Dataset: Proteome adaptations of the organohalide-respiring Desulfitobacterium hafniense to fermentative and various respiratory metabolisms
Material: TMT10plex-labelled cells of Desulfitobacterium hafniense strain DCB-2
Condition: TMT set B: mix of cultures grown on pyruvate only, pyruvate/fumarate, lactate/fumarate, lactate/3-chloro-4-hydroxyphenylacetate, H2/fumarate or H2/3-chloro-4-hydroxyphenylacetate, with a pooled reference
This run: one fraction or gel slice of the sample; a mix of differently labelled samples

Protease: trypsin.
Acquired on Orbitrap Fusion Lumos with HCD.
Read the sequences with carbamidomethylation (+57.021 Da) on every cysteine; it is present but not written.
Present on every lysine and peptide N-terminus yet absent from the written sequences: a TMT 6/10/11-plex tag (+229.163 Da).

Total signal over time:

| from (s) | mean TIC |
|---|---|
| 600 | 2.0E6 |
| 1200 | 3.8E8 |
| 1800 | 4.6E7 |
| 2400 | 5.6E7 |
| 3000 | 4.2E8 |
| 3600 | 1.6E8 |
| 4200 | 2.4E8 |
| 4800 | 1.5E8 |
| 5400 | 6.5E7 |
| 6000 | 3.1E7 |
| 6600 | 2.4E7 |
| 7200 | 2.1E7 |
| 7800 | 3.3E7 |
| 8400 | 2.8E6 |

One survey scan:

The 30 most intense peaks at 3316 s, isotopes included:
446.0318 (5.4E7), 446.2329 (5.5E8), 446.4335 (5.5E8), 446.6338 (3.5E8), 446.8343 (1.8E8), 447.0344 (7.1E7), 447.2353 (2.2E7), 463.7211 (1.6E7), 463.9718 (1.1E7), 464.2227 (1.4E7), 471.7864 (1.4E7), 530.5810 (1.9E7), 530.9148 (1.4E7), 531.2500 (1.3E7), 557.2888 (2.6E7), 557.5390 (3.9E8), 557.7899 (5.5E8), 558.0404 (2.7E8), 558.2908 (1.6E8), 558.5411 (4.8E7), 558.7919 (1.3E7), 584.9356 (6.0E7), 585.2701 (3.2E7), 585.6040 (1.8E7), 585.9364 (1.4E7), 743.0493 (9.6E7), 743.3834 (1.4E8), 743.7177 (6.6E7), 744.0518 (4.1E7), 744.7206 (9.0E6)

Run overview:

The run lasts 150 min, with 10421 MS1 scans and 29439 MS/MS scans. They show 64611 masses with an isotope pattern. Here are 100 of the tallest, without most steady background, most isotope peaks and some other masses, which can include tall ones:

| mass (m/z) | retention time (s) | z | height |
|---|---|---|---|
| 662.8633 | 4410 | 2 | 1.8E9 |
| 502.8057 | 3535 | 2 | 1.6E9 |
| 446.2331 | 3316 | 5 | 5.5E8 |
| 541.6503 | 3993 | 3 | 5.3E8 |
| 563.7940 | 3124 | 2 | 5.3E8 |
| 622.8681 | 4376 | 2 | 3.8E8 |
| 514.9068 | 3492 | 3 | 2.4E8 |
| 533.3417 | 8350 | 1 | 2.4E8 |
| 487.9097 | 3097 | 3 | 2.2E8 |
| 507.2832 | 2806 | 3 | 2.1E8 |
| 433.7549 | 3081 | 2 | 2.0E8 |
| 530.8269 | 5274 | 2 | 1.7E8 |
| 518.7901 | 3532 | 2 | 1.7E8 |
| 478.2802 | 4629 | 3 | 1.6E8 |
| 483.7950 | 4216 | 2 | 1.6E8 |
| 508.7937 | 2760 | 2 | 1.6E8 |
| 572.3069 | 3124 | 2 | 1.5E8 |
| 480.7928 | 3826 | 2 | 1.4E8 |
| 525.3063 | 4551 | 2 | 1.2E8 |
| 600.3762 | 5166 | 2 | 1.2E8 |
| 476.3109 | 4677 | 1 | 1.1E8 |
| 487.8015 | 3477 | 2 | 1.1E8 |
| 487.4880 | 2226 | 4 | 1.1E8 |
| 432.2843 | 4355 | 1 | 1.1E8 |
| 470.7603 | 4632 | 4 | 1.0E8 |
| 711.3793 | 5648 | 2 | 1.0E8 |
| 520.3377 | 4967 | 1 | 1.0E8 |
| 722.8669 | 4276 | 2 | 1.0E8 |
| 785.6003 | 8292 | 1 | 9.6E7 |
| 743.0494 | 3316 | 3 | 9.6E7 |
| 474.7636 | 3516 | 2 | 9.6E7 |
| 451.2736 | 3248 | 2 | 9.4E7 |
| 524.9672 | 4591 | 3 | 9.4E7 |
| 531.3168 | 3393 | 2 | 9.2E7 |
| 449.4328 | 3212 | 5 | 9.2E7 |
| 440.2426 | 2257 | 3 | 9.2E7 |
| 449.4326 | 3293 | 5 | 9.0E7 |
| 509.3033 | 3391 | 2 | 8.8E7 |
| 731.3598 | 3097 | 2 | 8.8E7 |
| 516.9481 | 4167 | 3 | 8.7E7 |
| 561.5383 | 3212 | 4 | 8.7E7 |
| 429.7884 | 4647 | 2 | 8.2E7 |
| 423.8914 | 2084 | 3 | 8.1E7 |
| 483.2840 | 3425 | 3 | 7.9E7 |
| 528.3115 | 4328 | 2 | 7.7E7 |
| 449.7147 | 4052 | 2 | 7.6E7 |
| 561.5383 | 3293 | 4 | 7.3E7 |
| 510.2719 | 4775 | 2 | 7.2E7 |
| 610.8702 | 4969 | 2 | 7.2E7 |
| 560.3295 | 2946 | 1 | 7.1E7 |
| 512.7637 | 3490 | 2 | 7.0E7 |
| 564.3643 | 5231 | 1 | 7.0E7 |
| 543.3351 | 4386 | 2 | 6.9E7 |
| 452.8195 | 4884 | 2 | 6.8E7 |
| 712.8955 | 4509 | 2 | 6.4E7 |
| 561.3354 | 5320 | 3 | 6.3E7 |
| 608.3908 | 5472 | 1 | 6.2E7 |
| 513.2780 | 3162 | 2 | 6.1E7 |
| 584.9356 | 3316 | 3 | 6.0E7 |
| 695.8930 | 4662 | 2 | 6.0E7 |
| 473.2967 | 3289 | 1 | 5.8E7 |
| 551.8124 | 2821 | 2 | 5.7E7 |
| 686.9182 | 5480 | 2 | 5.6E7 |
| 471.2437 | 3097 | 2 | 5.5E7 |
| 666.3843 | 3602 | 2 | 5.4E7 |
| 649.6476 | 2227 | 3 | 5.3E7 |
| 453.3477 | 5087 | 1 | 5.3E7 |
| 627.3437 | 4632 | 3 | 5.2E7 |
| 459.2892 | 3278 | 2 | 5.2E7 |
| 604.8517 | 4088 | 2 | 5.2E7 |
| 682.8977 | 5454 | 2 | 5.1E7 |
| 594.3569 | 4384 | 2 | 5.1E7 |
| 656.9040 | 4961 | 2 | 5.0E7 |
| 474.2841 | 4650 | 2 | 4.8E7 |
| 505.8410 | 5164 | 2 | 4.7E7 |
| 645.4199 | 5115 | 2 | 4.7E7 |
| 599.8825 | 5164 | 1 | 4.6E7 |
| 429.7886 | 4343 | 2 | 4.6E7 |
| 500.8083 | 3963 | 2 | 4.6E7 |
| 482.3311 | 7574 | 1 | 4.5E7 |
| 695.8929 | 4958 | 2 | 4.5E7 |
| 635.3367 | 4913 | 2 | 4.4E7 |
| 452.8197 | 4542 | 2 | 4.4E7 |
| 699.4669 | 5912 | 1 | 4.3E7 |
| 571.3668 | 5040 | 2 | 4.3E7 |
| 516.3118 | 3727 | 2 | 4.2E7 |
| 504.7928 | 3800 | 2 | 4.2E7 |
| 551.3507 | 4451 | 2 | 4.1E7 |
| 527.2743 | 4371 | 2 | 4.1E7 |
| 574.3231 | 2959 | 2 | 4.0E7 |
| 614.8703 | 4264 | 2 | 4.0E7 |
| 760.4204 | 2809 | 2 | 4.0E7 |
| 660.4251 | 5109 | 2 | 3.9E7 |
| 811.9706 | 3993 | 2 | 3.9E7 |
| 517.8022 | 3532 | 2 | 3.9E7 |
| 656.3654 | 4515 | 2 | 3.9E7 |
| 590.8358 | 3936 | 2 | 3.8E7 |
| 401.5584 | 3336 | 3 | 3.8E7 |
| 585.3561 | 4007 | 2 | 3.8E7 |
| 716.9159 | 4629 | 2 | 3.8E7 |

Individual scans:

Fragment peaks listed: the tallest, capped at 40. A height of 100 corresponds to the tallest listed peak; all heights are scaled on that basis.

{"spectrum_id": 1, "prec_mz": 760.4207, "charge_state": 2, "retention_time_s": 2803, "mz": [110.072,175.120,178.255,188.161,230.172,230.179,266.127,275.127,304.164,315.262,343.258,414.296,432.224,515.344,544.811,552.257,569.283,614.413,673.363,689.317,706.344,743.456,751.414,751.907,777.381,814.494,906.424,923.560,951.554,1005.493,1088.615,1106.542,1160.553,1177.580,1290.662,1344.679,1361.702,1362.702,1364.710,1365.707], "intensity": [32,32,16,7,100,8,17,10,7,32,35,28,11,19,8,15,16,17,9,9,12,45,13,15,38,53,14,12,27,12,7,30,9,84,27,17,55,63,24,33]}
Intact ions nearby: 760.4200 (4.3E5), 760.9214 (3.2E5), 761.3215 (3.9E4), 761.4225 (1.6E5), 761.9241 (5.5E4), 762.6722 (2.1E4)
Peptide call: IATVEAHHQER
Posterior probability: 99%
Protein: Rubrerythrin (Dhaf_0382, B8G1S6)
Peaks accounted for: y(1) 175.120; y(2) 304.164; y(3) 432.224; y(4) 569.283; y(5) 706.344; y(6) 777.381; y(7) 906.424; y(8) 1005.493; y(9) 1106.542; y(10) 1177.580; b(1) 343.258; b(2) 414.296; b(3) 515.344; b(4) 614.413; b(5) 743.456; b(6) 814.494; b(7) 951.554; b(8) 1088.615; b(8)²⁺ 544.811; b(10)²⁺ 673.363; y(4)-NH3 552.257; y(5)-NH3 689.317; y(10)-NH3 1160.553; a(1) 315.262; a(7) 923.560; precursor-H2O²⁺ 751.414; precursor-NH3²⁺ 751.907; int HQ 266.127; int HH 275.127; H immonium 110.072; intact tag 230.172

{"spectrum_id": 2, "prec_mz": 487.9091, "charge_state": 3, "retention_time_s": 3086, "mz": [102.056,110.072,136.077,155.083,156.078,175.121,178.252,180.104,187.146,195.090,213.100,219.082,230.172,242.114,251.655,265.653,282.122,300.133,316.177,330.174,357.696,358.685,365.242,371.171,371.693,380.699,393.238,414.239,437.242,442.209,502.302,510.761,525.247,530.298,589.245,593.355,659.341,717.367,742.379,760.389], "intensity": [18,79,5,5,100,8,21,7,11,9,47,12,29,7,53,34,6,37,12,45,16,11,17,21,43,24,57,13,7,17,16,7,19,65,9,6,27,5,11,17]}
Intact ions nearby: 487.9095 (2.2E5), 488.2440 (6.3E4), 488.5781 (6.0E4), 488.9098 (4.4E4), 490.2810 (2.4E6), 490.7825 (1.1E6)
Peptide call: YHETIM(ox)AASGH
Posterior probability: 99%
Protein: Hydrogenase (NiFe) small subunit HydA (Dhaf_2743, B8FWF7)
Peaks accounted for: y(1) 156.078; y(2) 213.100; y(3) 300.133; y(4) 371.171; y(5) 442.209; y(6) 589.245; b(1) 393.238; b(2) 530.298; b(2)²⁺ 265.653; b(3) 659.341; b(3)²⁺ 330.174; b(4) 760.389; b(4)²⁺ 380.699; b(5)²⁺ 437.242; b(6)²⁺ 510.761; y(2)-H2O 195.090; y(3)-H2O 282.122; y(6)-CH4SO 525.247; b(4)-H2O 742.379; b(4)-H2O²⁺ 371.693; a(1) 365.242; a(2) 502.302; int M(ox)A 219.082; E immonium 102.056; H immonium 110.072; Y immonium 136.077; intact tag 230.172

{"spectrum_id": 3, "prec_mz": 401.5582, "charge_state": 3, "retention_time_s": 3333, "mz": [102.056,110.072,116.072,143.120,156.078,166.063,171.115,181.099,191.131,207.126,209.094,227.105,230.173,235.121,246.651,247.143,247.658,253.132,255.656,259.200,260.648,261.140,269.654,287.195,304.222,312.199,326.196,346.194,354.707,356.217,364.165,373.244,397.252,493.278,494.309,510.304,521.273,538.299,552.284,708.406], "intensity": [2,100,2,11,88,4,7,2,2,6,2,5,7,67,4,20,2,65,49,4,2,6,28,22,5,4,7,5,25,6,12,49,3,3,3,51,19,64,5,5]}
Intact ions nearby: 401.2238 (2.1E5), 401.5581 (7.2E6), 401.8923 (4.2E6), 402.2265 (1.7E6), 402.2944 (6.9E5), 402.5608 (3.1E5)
Peptide call: GNHLGLEPH
Posterior probability: 99%
Protein: 4Fe-4S ferredoxin, iron-sulfur binding (Dhaf_0257, B8G0Q6)
Peaks accounted for: y(1) 156.078; y(2) 253.132; y(5) 552.284; b(1) 287.195; b(3) 538.299; b(3)²⁺ 269.654; b(4)²⁺ 326.196; b(5) 708.406; b(5)²⁺ 354.707; y(2)-H2O 235.121; y(3)-H2O 364.165; b(3)-NH3 521.273; b(3)-H2O²⁺ 260.648; b(3)-NH3²⁺ 261.140; b(5)-NH3²⁺ 346.194; a(1) 259.200; a(2) 373.244; a(3) 510.304; int LG-CO 143.120; int LG 171.115; int EP-H2O 209.094; int EP 227.105; E immonium 102.056; H immonium 110.072; intact tag 230.173

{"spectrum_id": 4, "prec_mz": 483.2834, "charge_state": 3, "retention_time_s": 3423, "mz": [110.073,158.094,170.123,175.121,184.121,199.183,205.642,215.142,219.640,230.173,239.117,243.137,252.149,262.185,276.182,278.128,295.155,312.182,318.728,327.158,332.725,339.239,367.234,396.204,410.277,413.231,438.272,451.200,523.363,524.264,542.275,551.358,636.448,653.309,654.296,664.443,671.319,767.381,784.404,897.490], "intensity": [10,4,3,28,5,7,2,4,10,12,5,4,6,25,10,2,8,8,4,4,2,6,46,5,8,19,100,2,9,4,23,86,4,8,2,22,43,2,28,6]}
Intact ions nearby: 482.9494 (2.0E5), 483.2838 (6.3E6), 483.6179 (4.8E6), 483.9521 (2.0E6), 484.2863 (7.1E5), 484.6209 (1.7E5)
Peptide call: HALIIEETHR
Posterior probability: 99%
Protein: Formylmethanofuran dehydrogenase subunit E region (Dhaf_2992, B8FYU2)
Peaks accounted for: y(1) 175.121; y(2) 312.182; y(3) 413.231; y(4) 542.275; y(5) 671.319; y(6) 784.404; y(7) 897.490; b(1) 367.234; b(1)²⁺ 184.121; b(2) 438.272; b(2)²⁺ 219.640; b(3) 551.358; b(3)²⁺ 276.182; b(4) 664.443; b(4)²⁺ 332.725; y(1)-NH3 158.094; y(2)-NH3 295.155; y(3)-NH3 396.204; y(4)-H2O 524.264; y(5)-H2O 653.309; y(5)-NH3 654.296; y(5)-H2O²⁺ 327.158; y(6)-NH3 767.381; a(1) 339.239; a(2) 410.277; a(3) 523.363; a(4) 636.448; int IE-CO 215.142; int TH 239.117; int IE 243.137; H immonium 110.073; intact tag 230.173

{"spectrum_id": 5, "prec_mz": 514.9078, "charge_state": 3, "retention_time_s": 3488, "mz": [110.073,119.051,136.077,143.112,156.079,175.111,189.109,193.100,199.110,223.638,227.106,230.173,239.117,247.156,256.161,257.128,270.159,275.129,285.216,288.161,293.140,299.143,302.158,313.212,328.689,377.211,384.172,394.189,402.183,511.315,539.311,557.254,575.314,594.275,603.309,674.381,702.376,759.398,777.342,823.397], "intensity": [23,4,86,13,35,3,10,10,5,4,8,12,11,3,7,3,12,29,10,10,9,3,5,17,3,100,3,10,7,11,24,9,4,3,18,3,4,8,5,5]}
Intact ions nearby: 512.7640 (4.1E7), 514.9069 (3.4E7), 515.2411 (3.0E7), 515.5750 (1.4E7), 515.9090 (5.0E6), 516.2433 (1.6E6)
Peptide call: M(ox)PEYGYYTHH
Posterior probability: 99%
Protein: 3-chloro-4-hydroxyphenylacetate reductive dehalogenase (cprA, P81594)
Peaks accounted for: y(1) 156.079; y(2) 293.140; y(3) 394.189; y(4) 557.254; y(6) 777.342; b(1) 377.211; b(3) 603.309; b(5) 823.397; y(2)-H2O 275.129; b(3)-CH4SO 539.311; b(4)-CH4SO 702.376; b(5)-CH4SO 759.398; a(3) 575.314; int PE-CO 199.110; int PE 227.106; int TH 239.117; int YTH-H2O 384.172; int YTH 402.183; H immonium 110.073; Y immonium 136.077; intact tag 230.173

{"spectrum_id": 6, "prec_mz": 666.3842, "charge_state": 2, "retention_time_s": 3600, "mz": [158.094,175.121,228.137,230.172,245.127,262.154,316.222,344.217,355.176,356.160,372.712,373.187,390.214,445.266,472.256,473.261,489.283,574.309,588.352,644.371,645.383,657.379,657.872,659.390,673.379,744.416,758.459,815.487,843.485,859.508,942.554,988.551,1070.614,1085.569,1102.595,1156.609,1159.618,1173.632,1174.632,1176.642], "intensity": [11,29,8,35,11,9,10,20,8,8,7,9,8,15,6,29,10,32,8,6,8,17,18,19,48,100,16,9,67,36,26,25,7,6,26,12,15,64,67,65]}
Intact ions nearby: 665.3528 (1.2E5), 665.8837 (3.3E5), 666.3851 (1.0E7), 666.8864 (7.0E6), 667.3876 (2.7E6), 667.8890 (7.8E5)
Peptide call: NETVAVVQSR
Posterior probability: 99%
Protein: Formiminotransferase-cyclodeaminase (Dhaf_3495, B8FQ52)
Peaks accounted for: y(1) 175.121; y(2) 262.154; y(3) 390.214; y(4) 489.283; y(5) 588.352; y(6) 659.390; y(7) 758.459; y(8) 859.508; y(9) 988.551; b(1) 344.217; b(2) 473.261; b(3) 574.309; b(4) 673.379; b(5) 744.416; b(6) 843.485; b(7) 942.554; b(8) 1070.614; y(1)-NH3 158.094; y(2)-NH3 245.127; y(3)-NH3 373.187; y(4)-NH3 472.256; a(1) 316.222; a(2) 445.266; a(4) 645.383; a(6) 815.487; precursor-H2O²⁺ 657.379; precursor-NH3²⁺ 657.872; int VQ 228.137; intact tag 230.172

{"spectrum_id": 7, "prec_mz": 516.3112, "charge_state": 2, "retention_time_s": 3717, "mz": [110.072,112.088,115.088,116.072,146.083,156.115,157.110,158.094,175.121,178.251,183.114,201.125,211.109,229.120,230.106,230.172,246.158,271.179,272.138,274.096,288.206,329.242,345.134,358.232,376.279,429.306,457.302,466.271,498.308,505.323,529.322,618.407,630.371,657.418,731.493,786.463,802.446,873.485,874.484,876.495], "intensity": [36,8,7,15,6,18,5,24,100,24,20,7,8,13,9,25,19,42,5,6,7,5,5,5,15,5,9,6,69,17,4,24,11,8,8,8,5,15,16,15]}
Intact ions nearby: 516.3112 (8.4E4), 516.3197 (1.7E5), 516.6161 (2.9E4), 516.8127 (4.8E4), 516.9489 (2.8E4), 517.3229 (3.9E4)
Peptide call: AGVLSEAR
Posterior probability: 98%
Protein: Small ribosomal subunit protein bS21 (rpsU, B8FUM7)
Peaks accounted for: y(1) 175.121; y(2) 246.158; b(2) 358.232; b(3) 457.302; b(5) 657.418; b(6) 786.463; y(1)-H2O 157.110; y(1)-NH3 158.094; a(3) 429.306; R-NH3 immonium 112.088; intact tag 230.172

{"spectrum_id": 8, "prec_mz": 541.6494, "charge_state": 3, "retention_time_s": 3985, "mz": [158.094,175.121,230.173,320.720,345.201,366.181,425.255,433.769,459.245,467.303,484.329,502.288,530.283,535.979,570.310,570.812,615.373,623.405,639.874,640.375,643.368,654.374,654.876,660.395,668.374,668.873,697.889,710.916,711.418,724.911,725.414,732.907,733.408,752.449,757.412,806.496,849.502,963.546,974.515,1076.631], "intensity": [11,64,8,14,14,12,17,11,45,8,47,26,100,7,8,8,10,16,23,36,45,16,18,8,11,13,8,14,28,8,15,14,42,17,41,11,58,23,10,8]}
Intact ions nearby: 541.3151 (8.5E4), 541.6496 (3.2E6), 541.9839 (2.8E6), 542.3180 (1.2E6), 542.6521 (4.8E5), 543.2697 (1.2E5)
Peptide call: DNALNPERPVLR
Posterior probability: 99%
Protein: Pyruvate:ferredoxin oxidoreductase (Dhaf_0054, B8FY18)
Peaks accounted for: y(1) 175.121; y(4) 484.329; y(5)²⁺ 320.720; y(7)²⁺ 433.769; y(11)²⁺ 639.874; b(1) 345.201; b(2) 459.245; b(3) 530.283; b(4) 643.368; b(5) 757.412; b(8)²⁺ 570.310; b(10)²⁺ 668.374; b(11)²⁺ 724.911; y(1)-NH3 158.094; y(4)-NH3 467.303; y(5)-NH3 623.405; y(6)-NH3 752.449; y(7)-NH3 849.502; y(7)-NH3²⁺ 425.255; y(8)-NH3 963.546; y(9)-NH3 1076.631; a(3) 502.288; a(4) 615.373; precursor-NH3³⁺ 535.979; intact tag 230.173; b(8)²⁺ isotope 570.812; y(11)²⁺ isotope 640.375; b(10)²⁺ isotope 668.873

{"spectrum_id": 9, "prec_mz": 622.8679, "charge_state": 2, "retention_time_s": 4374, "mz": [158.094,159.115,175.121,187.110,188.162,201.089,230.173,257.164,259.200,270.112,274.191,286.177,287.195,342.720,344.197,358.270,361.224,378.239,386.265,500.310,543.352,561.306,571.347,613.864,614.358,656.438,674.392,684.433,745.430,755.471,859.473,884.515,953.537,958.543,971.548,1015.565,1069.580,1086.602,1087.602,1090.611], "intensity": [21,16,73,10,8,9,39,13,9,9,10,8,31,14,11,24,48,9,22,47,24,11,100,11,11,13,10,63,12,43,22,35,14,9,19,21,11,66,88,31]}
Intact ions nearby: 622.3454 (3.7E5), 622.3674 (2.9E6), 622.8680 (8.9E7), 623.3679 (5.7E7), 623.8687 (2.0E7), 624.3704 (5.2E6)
Peptide call: GVNALAESVR
Posterior probability: 99%
Protein: Chaperonin GroEL (groEL, B8FNT7)
Peaks accounted for: y(1) 175.121; y(2) 274.191; y(3) 361.224; y(5) 561.306; y(6) 674.392; y(7) 745.430; y(8) 859.473; y(9) 958.543; b(1) 287.195; b(2) 386.265; b(3) 500.310; b(4) 571.347; b(5) 684.433; b(6) 755.471; b(7) 884.515; b(8) 971.548; y(1)-NH3 158.094; y(2)-NH3 257.164; y(3)-NH3 344.197; b(8)-H2O 953.537; a(1) 259.200; a(2) 358.270; a(4) 543.352; a(5) 656.438; precursor-H2O²⁺ 613.864; precursor-NH3²⁺ 614.358; int SV-CO 159.115; int SV 187.110; int AE 201.089; intact tag 230.173

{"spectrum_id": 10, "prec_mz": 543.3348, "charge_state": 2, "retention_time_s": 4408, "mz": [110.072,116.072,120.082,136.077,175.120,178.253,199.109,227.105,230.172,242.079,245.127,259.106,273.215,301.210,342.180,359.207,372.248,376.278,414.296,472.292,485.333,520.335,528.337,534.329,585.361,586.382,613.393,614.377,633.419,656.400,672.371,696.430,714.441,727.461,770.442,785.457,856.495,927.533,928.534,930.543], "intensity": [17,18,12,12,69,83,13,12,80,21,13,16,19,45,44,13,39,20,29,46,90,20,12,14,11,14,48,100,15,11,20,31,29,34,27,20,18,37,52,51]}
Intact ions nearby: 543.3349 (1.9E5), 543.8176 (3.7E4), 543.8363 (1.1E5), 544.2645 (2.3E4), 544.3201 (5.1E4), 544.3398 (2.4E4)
Peptide call: ALAELPSR
Posterior probability: 99%
Protein: Large ribosomal subunit protein uL10 (rplJ, B8G1V2)
Peaks accounted for: y(1) 175.120; y(3) 359.207; y(4) 472.292; y(6) 672.371; y(7) 785.457; b(1) 301.210; b(2) 414.296; b(3) 485.333; b(4) 614.377; b(5) 727.461; y(2)-NH3 245.127; y(3)-NH3 342.180; a(1) 273.215; a(4) 586.382; precursor-H2O²⁺ 534.329; intact tag 230.172

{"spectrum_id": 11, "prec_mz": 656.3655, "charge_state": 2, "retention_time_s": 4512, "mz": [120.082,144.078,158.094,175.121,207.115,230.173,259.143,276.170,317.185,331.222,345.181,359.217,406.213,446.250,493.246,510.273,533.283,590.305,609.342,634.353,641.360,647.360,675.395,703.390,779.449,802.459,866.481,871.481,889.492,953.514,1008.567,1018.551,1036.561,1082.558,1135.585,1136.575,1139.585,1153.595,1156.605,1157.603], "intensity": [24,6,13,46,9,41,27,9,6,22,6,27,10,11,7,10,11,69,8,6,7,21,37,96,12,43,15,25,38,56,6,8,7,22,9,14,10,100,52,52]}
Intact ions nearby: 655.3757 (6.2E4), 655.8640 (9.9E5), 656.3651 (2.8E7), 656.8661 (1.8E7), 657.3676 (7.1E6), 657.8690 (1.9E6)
Peptide call: ESSGIVSFTR
Posterior probability: 99%
Protein: CO dehydrogenase/acetyl-CoA synthase delta subunit, TIM barrel (Dhaf_2796, B8FXA1)
Peaks accounted for: y(1) 175.121; y(2) 276.170; y(4) 510.273; y(5) 609.342; y(7) 779.449; y(8) 866.481; y(9) 953.514; b(1) 359.217; b(2) 446.250; b(3) 533.283; b(4) 590.305; b(5) 703.390; b(6) 802.459; b(7) 889.492; b(8) 1036.561; y(1)-NH3 158.094; y(2)-NH3 259.143; y(3)-NH3 406.213; y(4)-NH3 493.246; b(7)-H2O 871.481; b(8)-H2O 1018.551; a(1) 331.222; a(5) 675.395; a(8) 1008.567; precursor-H2O²⁺ 647.360; int SSGI 345.181; F immonium 120.082; intact tag 230.173

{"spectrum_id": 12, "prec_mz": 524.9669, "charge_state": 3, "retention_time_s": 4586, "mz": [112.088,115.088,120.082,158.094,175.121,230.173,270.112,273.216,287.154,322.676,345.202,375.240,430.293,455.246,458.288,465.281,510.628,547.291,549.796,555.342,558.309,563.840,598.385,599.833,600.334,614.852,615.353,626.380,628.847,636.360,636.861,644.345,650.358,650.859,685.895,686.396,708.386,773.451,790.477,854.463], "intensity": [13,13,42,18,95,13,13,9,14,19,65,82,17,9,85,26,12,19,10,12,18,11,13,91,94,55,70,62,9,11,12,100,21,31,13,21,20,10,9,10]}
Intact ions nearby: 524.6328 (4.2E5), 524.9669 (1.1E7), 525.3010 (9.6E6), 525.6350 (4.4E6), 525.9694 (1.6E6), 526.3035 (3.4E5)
Peptide call: DLPAFRPGDTVR
Posterior probability: 99%
Protein: Large ribosomal subunit protein bL19 (rplS, B8FRL1)
Peaks accounted for: y(1) 175.121; y(3) 375.240; y(5) 547.291; y(6) 644.345; y(6)²⁺ 322.676; y(10)²⁺ 558.309; y(11)²⁺ 614.852; b(1) 345.202; b(2) 458.288; b(3) 555.342; b(4) 626.380; b(5) 773.451; b(6)²⁺ 465.281; b(9)²⁺ 599.833; b(10)²⁺ 650.358; y(1)-NH3 158.094; y(10)-NH3²⁺ 549.796; a(2) 430.293; a(4) 598.385; int PGD 270.112; R-NH3 immonium 112.088; F immonium 120.082; intact tag 230.173; b(9)²⁺ isotope 600.334; y(11)²⁺ isotope 615.353; b(10)²⁺ isotope 650.859

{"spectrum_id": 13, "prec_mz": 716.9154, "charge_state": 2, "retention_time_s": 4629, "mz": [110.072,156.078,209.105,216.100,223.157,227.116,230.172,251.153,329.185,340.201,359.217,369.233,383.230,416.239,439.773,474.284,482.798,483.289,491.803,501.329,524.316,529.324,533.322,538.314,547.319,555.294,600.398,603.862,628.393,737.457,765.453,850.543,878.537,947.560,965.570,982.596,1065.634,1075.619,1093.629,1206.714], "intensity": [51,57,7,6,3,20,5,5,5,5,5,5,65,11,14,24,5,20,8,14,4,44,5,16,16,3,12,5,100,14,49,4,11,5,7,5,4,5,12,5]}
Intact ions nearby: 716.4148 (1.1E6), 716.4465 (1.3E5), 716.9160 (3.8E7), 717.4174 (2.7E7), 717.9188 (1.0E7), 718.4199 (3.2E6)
Peptide call: EGLVHISQLAH
Posterior probability: 99%
Protein: Polyribonucleotide nucleotidyltransferase (pnp, B8FR00)
Peaks accounted for: y(1) 156.078; y(2) 227.116; y(3) 340.201; y(5) 555.294; b(1) 359.217; b(2) 416.239; b(3) 529.324; b(4) 628.393; b(5) 765.453; b(5)²⁺ 383.230; b(6) 878.537; b(6)²⁺ 439.773; b(7) 965.570; b(7)²⁺ 483.289; b(8) 1093.629; b(8)²⁺ 547.319; b(9) 1206.714; b(9)²⁺ 603.862; y(2)-H2O 209.105; b(7)-H2O 947.560; b(7)-H2O²⁺ 474.284; b(8)-H2O 1075.619; b(8)-H2O²⁺ 538.314; a(3) 501.329; a(4) 600.398; a(5) 737.457; a(6) 850.543; a(8) 1065.634; int SQ 216.100; int HI-CO 223.157; int HI 251.153; int ISQ 329.185; H immonium 110.072; intact tag 230.172

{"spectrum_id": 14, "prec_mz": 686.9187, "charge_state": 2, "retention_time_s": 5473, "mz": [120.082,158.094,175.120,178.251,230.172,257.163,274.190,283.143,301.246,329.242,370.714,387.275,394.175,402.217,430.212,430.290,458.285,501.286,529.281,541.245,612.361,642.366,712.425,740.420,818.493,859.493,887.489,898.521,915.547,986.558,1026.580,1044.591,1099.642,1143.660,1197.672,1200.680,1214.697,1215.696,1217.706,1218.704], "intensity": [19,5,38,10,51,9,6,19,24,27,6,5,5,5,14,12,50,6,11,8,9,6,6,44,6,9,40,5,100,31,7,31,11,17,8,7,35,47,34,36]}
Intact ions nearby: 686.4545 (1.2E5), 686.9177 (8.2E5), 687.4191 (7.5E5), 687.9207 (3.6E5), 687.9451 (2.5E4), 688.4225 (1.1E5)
Peptide call: VEPGQFVIVR
Posterior probability: 99%
Protein: Oxidoreductase FAD/NAD(P)-binding domain protein (Dhaf_3502, B8FQ59)
Peaks accounted for: y(1) 175.120; y(2) 274.190; y(3) 387.275; y(7) 818.493; y(8) 915.547; y(9) 1044.591; b(1) 329.242; b(2) 458.285; b(4) 612.361; b(5) 740.420; b(6) 887.489; b(7) 986.558; b(8) 1099.642; y(1)-NH3 158.094; y(2)-NH3 257.163; y(8)-NH3 898.521; y(9)-H2O 1026.580; a(1) 301.246; a(2) 430.290; a(5) 712.425; a(6) 859.493; int PGQ 283.143; int PGQF 430.212; int PGQFV 529.281; int PGQFVI 642.366; F immonium 120.082; intact tag 230.172

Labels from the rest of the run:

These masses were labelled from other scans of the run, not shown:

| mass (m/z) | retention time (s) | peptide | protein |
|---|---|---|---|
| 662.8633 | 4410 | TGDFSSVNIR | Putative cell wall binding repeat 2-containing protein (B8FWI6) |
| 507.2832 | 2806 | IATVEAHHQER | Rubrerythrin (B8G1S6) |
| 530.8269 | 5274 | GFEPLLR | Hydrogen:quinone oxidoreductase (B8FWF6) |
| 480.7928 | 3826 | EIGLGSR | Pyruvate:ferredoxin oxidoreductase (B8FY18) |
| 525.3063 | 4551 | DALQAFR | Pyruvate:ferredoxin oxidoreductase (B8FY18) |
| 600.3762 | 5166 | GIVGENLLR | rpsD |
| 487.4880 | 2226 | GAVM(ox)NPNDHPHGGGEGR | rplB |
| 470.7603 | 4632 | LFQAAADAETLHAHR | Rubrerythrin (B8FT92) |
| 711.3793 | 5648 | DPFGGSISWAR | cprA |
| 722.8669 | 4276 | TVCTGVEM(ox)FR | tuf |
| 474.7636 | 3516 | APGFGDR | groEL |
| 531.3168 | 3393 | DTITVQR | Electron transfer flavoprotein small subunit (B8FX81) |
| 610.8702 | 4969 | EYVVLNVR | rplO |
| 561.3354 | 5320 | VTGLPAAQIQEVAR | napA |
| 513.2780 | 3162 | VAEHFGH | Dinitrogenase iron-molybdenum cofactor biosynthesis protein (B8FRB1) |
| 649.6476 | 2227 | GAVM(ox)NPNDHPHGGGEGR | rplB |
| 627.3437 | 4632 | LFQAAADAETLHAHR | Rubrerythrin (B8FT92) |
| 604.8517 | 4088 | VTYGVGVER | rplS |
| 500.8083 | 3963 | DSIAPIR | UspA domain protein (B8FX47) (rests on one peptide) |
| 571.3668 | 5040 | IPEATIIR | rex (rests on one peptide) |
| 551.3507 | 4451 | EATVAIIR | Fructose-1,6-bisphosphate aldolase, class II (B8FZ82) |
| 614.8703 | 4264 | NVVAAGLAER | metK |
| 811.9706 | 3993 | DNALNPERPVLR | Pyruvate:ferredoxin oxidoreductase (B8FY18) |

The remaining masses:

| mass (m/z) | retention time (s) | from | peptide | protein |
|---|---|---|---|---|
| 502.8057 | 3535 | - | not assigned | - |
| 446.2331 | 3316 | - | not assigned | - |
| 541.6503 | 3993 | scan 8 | DNALNPERPVLR | Pyruvate:ferredoxin oxidoreductase (B8FY18) |
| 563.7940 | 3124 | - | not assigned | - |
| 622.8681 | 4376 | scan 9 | GVNALAESVR | groEL |
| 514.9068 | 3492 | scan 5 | M(ox)PEYGYYTHH | cprA |
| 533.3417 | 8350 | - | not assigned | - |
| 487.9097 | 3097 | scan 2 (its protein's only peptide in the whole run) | YHETIM(ox)AASGH | Hydrogenase (NiFe) small subunit HydA (B8FWF7) (rests on one peptide) |
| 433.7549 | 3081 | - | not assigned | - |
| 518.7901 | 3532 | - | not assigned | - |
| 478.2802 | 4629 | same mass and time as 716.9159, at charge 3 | EGLVHISQLAH | pnp |
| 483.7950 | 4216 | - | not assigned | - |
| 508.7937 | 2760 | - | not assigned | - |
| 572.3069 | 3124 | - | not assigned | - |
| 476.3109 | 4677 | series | probably an ethoxylated polymer, in a series 44.026 Da apart in neutral mass | - |
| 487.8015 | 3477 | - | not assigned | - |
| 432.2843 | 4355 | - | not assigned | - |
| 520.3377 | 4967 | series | probably an ethoxylated polymer, in a series 44.026 Da apart in neutral mass | - |
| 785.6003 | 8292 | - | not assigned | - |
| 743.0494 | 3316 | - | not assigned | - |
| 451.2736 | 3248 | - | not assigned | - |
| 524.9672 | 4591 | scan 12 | DLPAFRPGDTVR | rplS |
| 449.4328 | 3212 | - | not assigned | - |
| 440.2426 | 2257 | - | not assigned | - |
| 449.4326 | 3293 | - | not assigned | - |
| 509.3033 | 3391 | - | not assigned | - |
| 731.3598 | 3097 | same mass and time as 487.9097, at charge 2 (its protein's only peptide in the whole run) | YHETIM(ox)AASGH | Hydrogenase (NiFe) small subunit HydA (B8FWF7) (rests on one peptide) |
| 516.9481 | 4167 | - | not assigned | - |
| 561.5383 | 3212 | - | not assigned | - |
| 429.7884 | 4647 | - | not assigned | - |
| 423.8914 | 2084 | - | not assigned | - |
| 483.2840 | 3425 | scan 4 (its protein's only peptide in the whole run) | HALIIEETHR | Formylmethanofuran dehydrogenase subunit E region (B8FYU2) (rests on one peptide) |
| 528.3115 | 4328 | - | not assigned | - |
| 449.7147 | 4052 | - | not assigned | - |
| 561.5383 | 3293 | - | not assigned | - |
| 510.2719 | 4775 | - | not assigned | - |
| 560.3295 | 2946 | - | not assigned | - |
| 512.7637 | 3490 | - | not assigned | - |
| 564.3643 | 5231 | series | probably an ethoxylated polymer, in a series 44.026 Da apart in neutral mass | - |
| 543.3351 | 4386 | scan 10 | ALAELPSR | rplJ |
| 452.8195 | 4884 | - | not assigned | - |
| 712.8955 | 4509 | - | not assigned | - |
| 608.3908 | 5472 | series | probably an ethoxylated polymer, in a series 44.026 Da apart in neutral mass | - |
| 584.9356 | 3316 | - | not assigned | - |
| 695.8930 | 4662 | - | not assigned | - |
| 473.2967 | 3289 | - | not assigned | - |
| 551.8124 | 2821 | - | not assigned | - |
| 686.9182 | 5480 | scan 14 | VEPGQFVIVR | Oxidoreductase FAD/NAD(P)-binding domain protein (B8FQ59) |
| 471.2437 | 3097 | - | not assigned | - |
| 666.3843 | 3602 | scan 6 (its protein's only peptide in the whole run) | NETVAVVQSR | Formiminotransferase-cyclodeaminase (B8FQ52) (rests on one peptide) |
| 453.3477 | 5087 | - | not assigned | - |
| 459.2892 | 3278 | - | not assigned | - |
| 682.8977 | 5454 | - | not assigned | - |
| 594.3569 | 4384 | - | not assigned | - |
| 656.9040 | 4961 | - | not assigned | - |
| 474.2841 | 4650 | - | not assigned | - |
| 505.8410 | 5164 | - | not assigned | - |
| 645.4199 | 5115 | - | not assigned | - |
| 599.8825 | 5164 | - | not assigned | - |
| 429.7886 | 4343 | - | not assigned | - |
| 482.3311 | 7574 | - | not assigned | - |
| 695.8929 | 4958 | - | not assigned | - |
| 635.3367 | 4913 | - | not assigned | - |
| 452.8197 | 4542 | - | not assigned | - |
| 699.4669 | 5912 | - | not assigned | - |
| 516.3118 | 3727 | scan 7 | AGVLSEAR | rpsU |
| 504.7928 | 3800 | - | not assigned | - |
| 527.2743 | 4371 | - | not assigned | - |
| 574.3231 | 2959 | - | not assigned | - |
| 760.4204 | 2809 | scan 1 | IATVEAHHQER | Rubrerythrin (B8G1S6) |
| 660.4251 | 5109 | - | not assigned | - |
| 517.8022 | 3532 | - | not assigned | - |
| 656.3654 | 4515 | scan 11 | ESSGIVSFTR | CO dehydrogenase/acetyl-CoA synthase delta subunit, TIM barrel (B8FXA1) |
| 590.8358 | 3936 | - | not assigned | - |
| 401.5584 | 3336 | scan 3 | GNHLGLEPH | 4Fe-4S ferredoxin, iron-sulfur binding (B8G0Q6) |
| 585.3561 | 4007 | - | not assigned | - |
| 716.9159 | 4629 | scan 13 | EGLVHISQLAH | pnp |

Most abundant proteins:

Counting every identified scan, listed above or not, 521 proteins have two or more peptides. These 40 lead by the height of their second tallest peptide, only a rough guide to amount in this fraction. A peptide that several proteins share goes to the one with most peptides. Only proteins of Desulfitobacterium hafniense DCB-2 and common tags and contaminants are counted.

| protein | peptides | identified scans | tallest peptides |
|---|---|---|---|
| Pyruvate:ferredoxin oxidoreductase (Dhaf_0054, B8FY18) | 14 | 23 | 5.3E8 1.4E8 1.2E8 |
| Elongation factor Tu (tuf, B8G1W4) | 15 | 25 | 3.9E8 1.0E8 5.9E6 |
| 3-chloro-4-hydroxyphenylacetate reductive dehalogenase (cprA, P81594) | 10 | 23 | 2.4E8 1.0E8 7.4E6 |
| Chaperonin GroEL (groEL, B8FNT7) | 7 | 9 | 3.8E8 9.6E7 6.8E6 |
| Large ribosomal subunit protein bL19 (rplS, B8FRL1) | 4 | 5 | 9.4E7 5.2E7 1.0E6 |
| Putative cell wall binding repeat 2-containing protein (Dhaf_4483, B8FWI6) | 32 | 51 | 1.8E9 3.5E7 1.5E7 |
| CO dehydrogenase/acetyl-CoA synthase delta subunit, TIM barrel (Dhaf_2796, B8FXA1) | 6 | 10 | 3.9E7 3.4E7 7.9E6 |
| Large ribosomal subunit protein uL10 (rplJ, B8G1V2) | 8 | 9 | 6.9E7 3.1E7 1.7E6 |
| Fructose-1,6-bisphosphate aldolase, class II (Dhaf_4839, B8FZ82) | 6 | 6 | 4.1E7 2.3E7 8.1E6 |
| Nucleoside diphosphate kinase (ndk, B8FZD1) | 6 | 10 | 3.8E7 1.9E7 4.4E5 |
| Small ribosomal subunit protein uS2 (rpsB, B8FRG5) | 6 | 7 | 2.4E7 1.8E7 1.4E6 |
| Hydrogen:quinone oxidoreductase (Dhaf_2742, B8FWF6) | 9 | 11 | 1.7E8 1.7E7 1.2E7 |
| Large ribosomal subunit protein bL27 (rpmA, B8FUS1) | 3 | 4 | 3.2E7 1.7E7 4.7E5 |
| Large ribosomal subunit protein uL18 (rplR, B8G1Y2) | 3 | 3 | 2.1E7 1.6E7 6.4E6 |
| Precorrin-3B C17-methyltransferase (Dhaf_1300, B8G238) | 4 | 7 | 3.2E7 1.5E7 2.3E6 |
| Large ribosomal subunit protein uL22 (rplV, B8G1X1) | 3 | 5 | 1.5E7 1.5E7 1.2E6 |
| Ig domain protein group 2 domain protein (Dhaf_4476, B8FWI0) | 5 | 7 | 2.5E7 1.3E7 5.1E6 |
| Small ribosomal subunit protein uS19 (rpsS, B8G1X0) | 3 | 4 | 5.0E7 1.3E7 1.6E6 |
| DNA-directed RNA polymerase subunit beta (rpoB, B8G1V8) | 11 | 12 | 2.0E7 1.2E7 4.7E6 |
| ATP-dependent zinc metalloprotease FtsH (ftsH, B8FZD0) | 4 | 6 | 1.1E7 1.1E7 2.7E6 |
| Electron transfer flavoprotein small subunit (Dhaf_2776, B8FX81) | 5 | 5 | 9.2E7 1.1E7 6.3E6 |
| Protein translocase subunit SecA (secA, Q24MT3) | 9 | 11 | 1.6E7 1.0E7 6.5E6 |
| Protease 1 (P15636, Achromobacter lyticus), a common contaminant | 12 | 27 | 1.1E7 9.8E6 8.7E6 |
| Elongation factor G (fusA, B8G1W3) | 8 | 10 | 1.5E7 9.4E6 5.5E6 |
| Small ribosomal subunit protein bS6 (rpsF, B8G0J4) | 2 | 2 | 2.3E7 9.2E6 |
| Uncharacterized protein (Dhaf_3720, B8FRH6) | 8 | 10 | 1.2E7 8.8E6 4.1E6 |
| Fructose-1,6-bisphosphatase (Dhaf_4837, B8FZ80) | 3 | 4 | 2.3E7 8.6E6 1.7E6 |
| Carbon monoxide dehydrogenase (Dhaf_2798, B8FXA3) | 13 | 16 | 2.4E7 8.5E6 8.0E6 |
| Cysteine desulfurase IscS (iscS, B8FQR1) | 4 | 5 | 1.1E7 8.3E6 2.0E6 |
| Electron transfer flavoprotein alpha/beta-subunit (Dhaf_2775, B8FX80) | 5 | 8 | 8.3E6 8.2E6 6.2E5 |
| Iron-containing alcohol dehydrogenase (Dhaf_0514, B8FUT5) | 5 | 7 | 1.6E7 7.9E6 6.7E6 |
| 4Fe-4S ferredoxin-type domain-containing protein (Dhaf_3083, B8G045) | 4 | 5 | 1.2E7 7.9E6 3.1E6 |
| 4Fe-4S ferredoxin, iron-sulfur binding (Dhaf_0257, B8G0Q6) | 2 | 4 | 3.8E7 7.8E6 |
| Sulfite reductase, dissimilatory-type alpha subunit (Dhaf_0252, B8G0Q1) | 7 | 9 | 1.9E7 7.7E6 1.3E6 |
| Citryl-CoA lyase (Dhaf_3086, B8G048) | 8 | 12 | 2.1E7 7.5E6 1.2E6 |
| Reductive dehalogenase (Dhaf_0713, B8FVZ1) | 7 | 8 | 1.3E7 7.4E6 2.3E6 |
| Aldehyde oxidase and xanthine dehydrogenase molybdopterin binding (Dhaf_3146, B8G1B6) | 11 | 16 | 1.1E7 7.2E6 6.1E6 |
| ATP-dependent Clp protease proteolytic subunit 1 (clpP1, Q250C6) | 5 | 6 | 2.0E7 7.2E6 6.2E6 |
| ATP-dependent Clp protease proteolytic subunit 2 (clpP2, Q24S49) | 6 | 7 | 3.6E7 7.1E6 4.5E6 |
| DNA-directed RNA polymerase subunit beta' (rpoC, Q250N9) | 10 | 11 | 2.7E7 7.0E6 6.1E6 |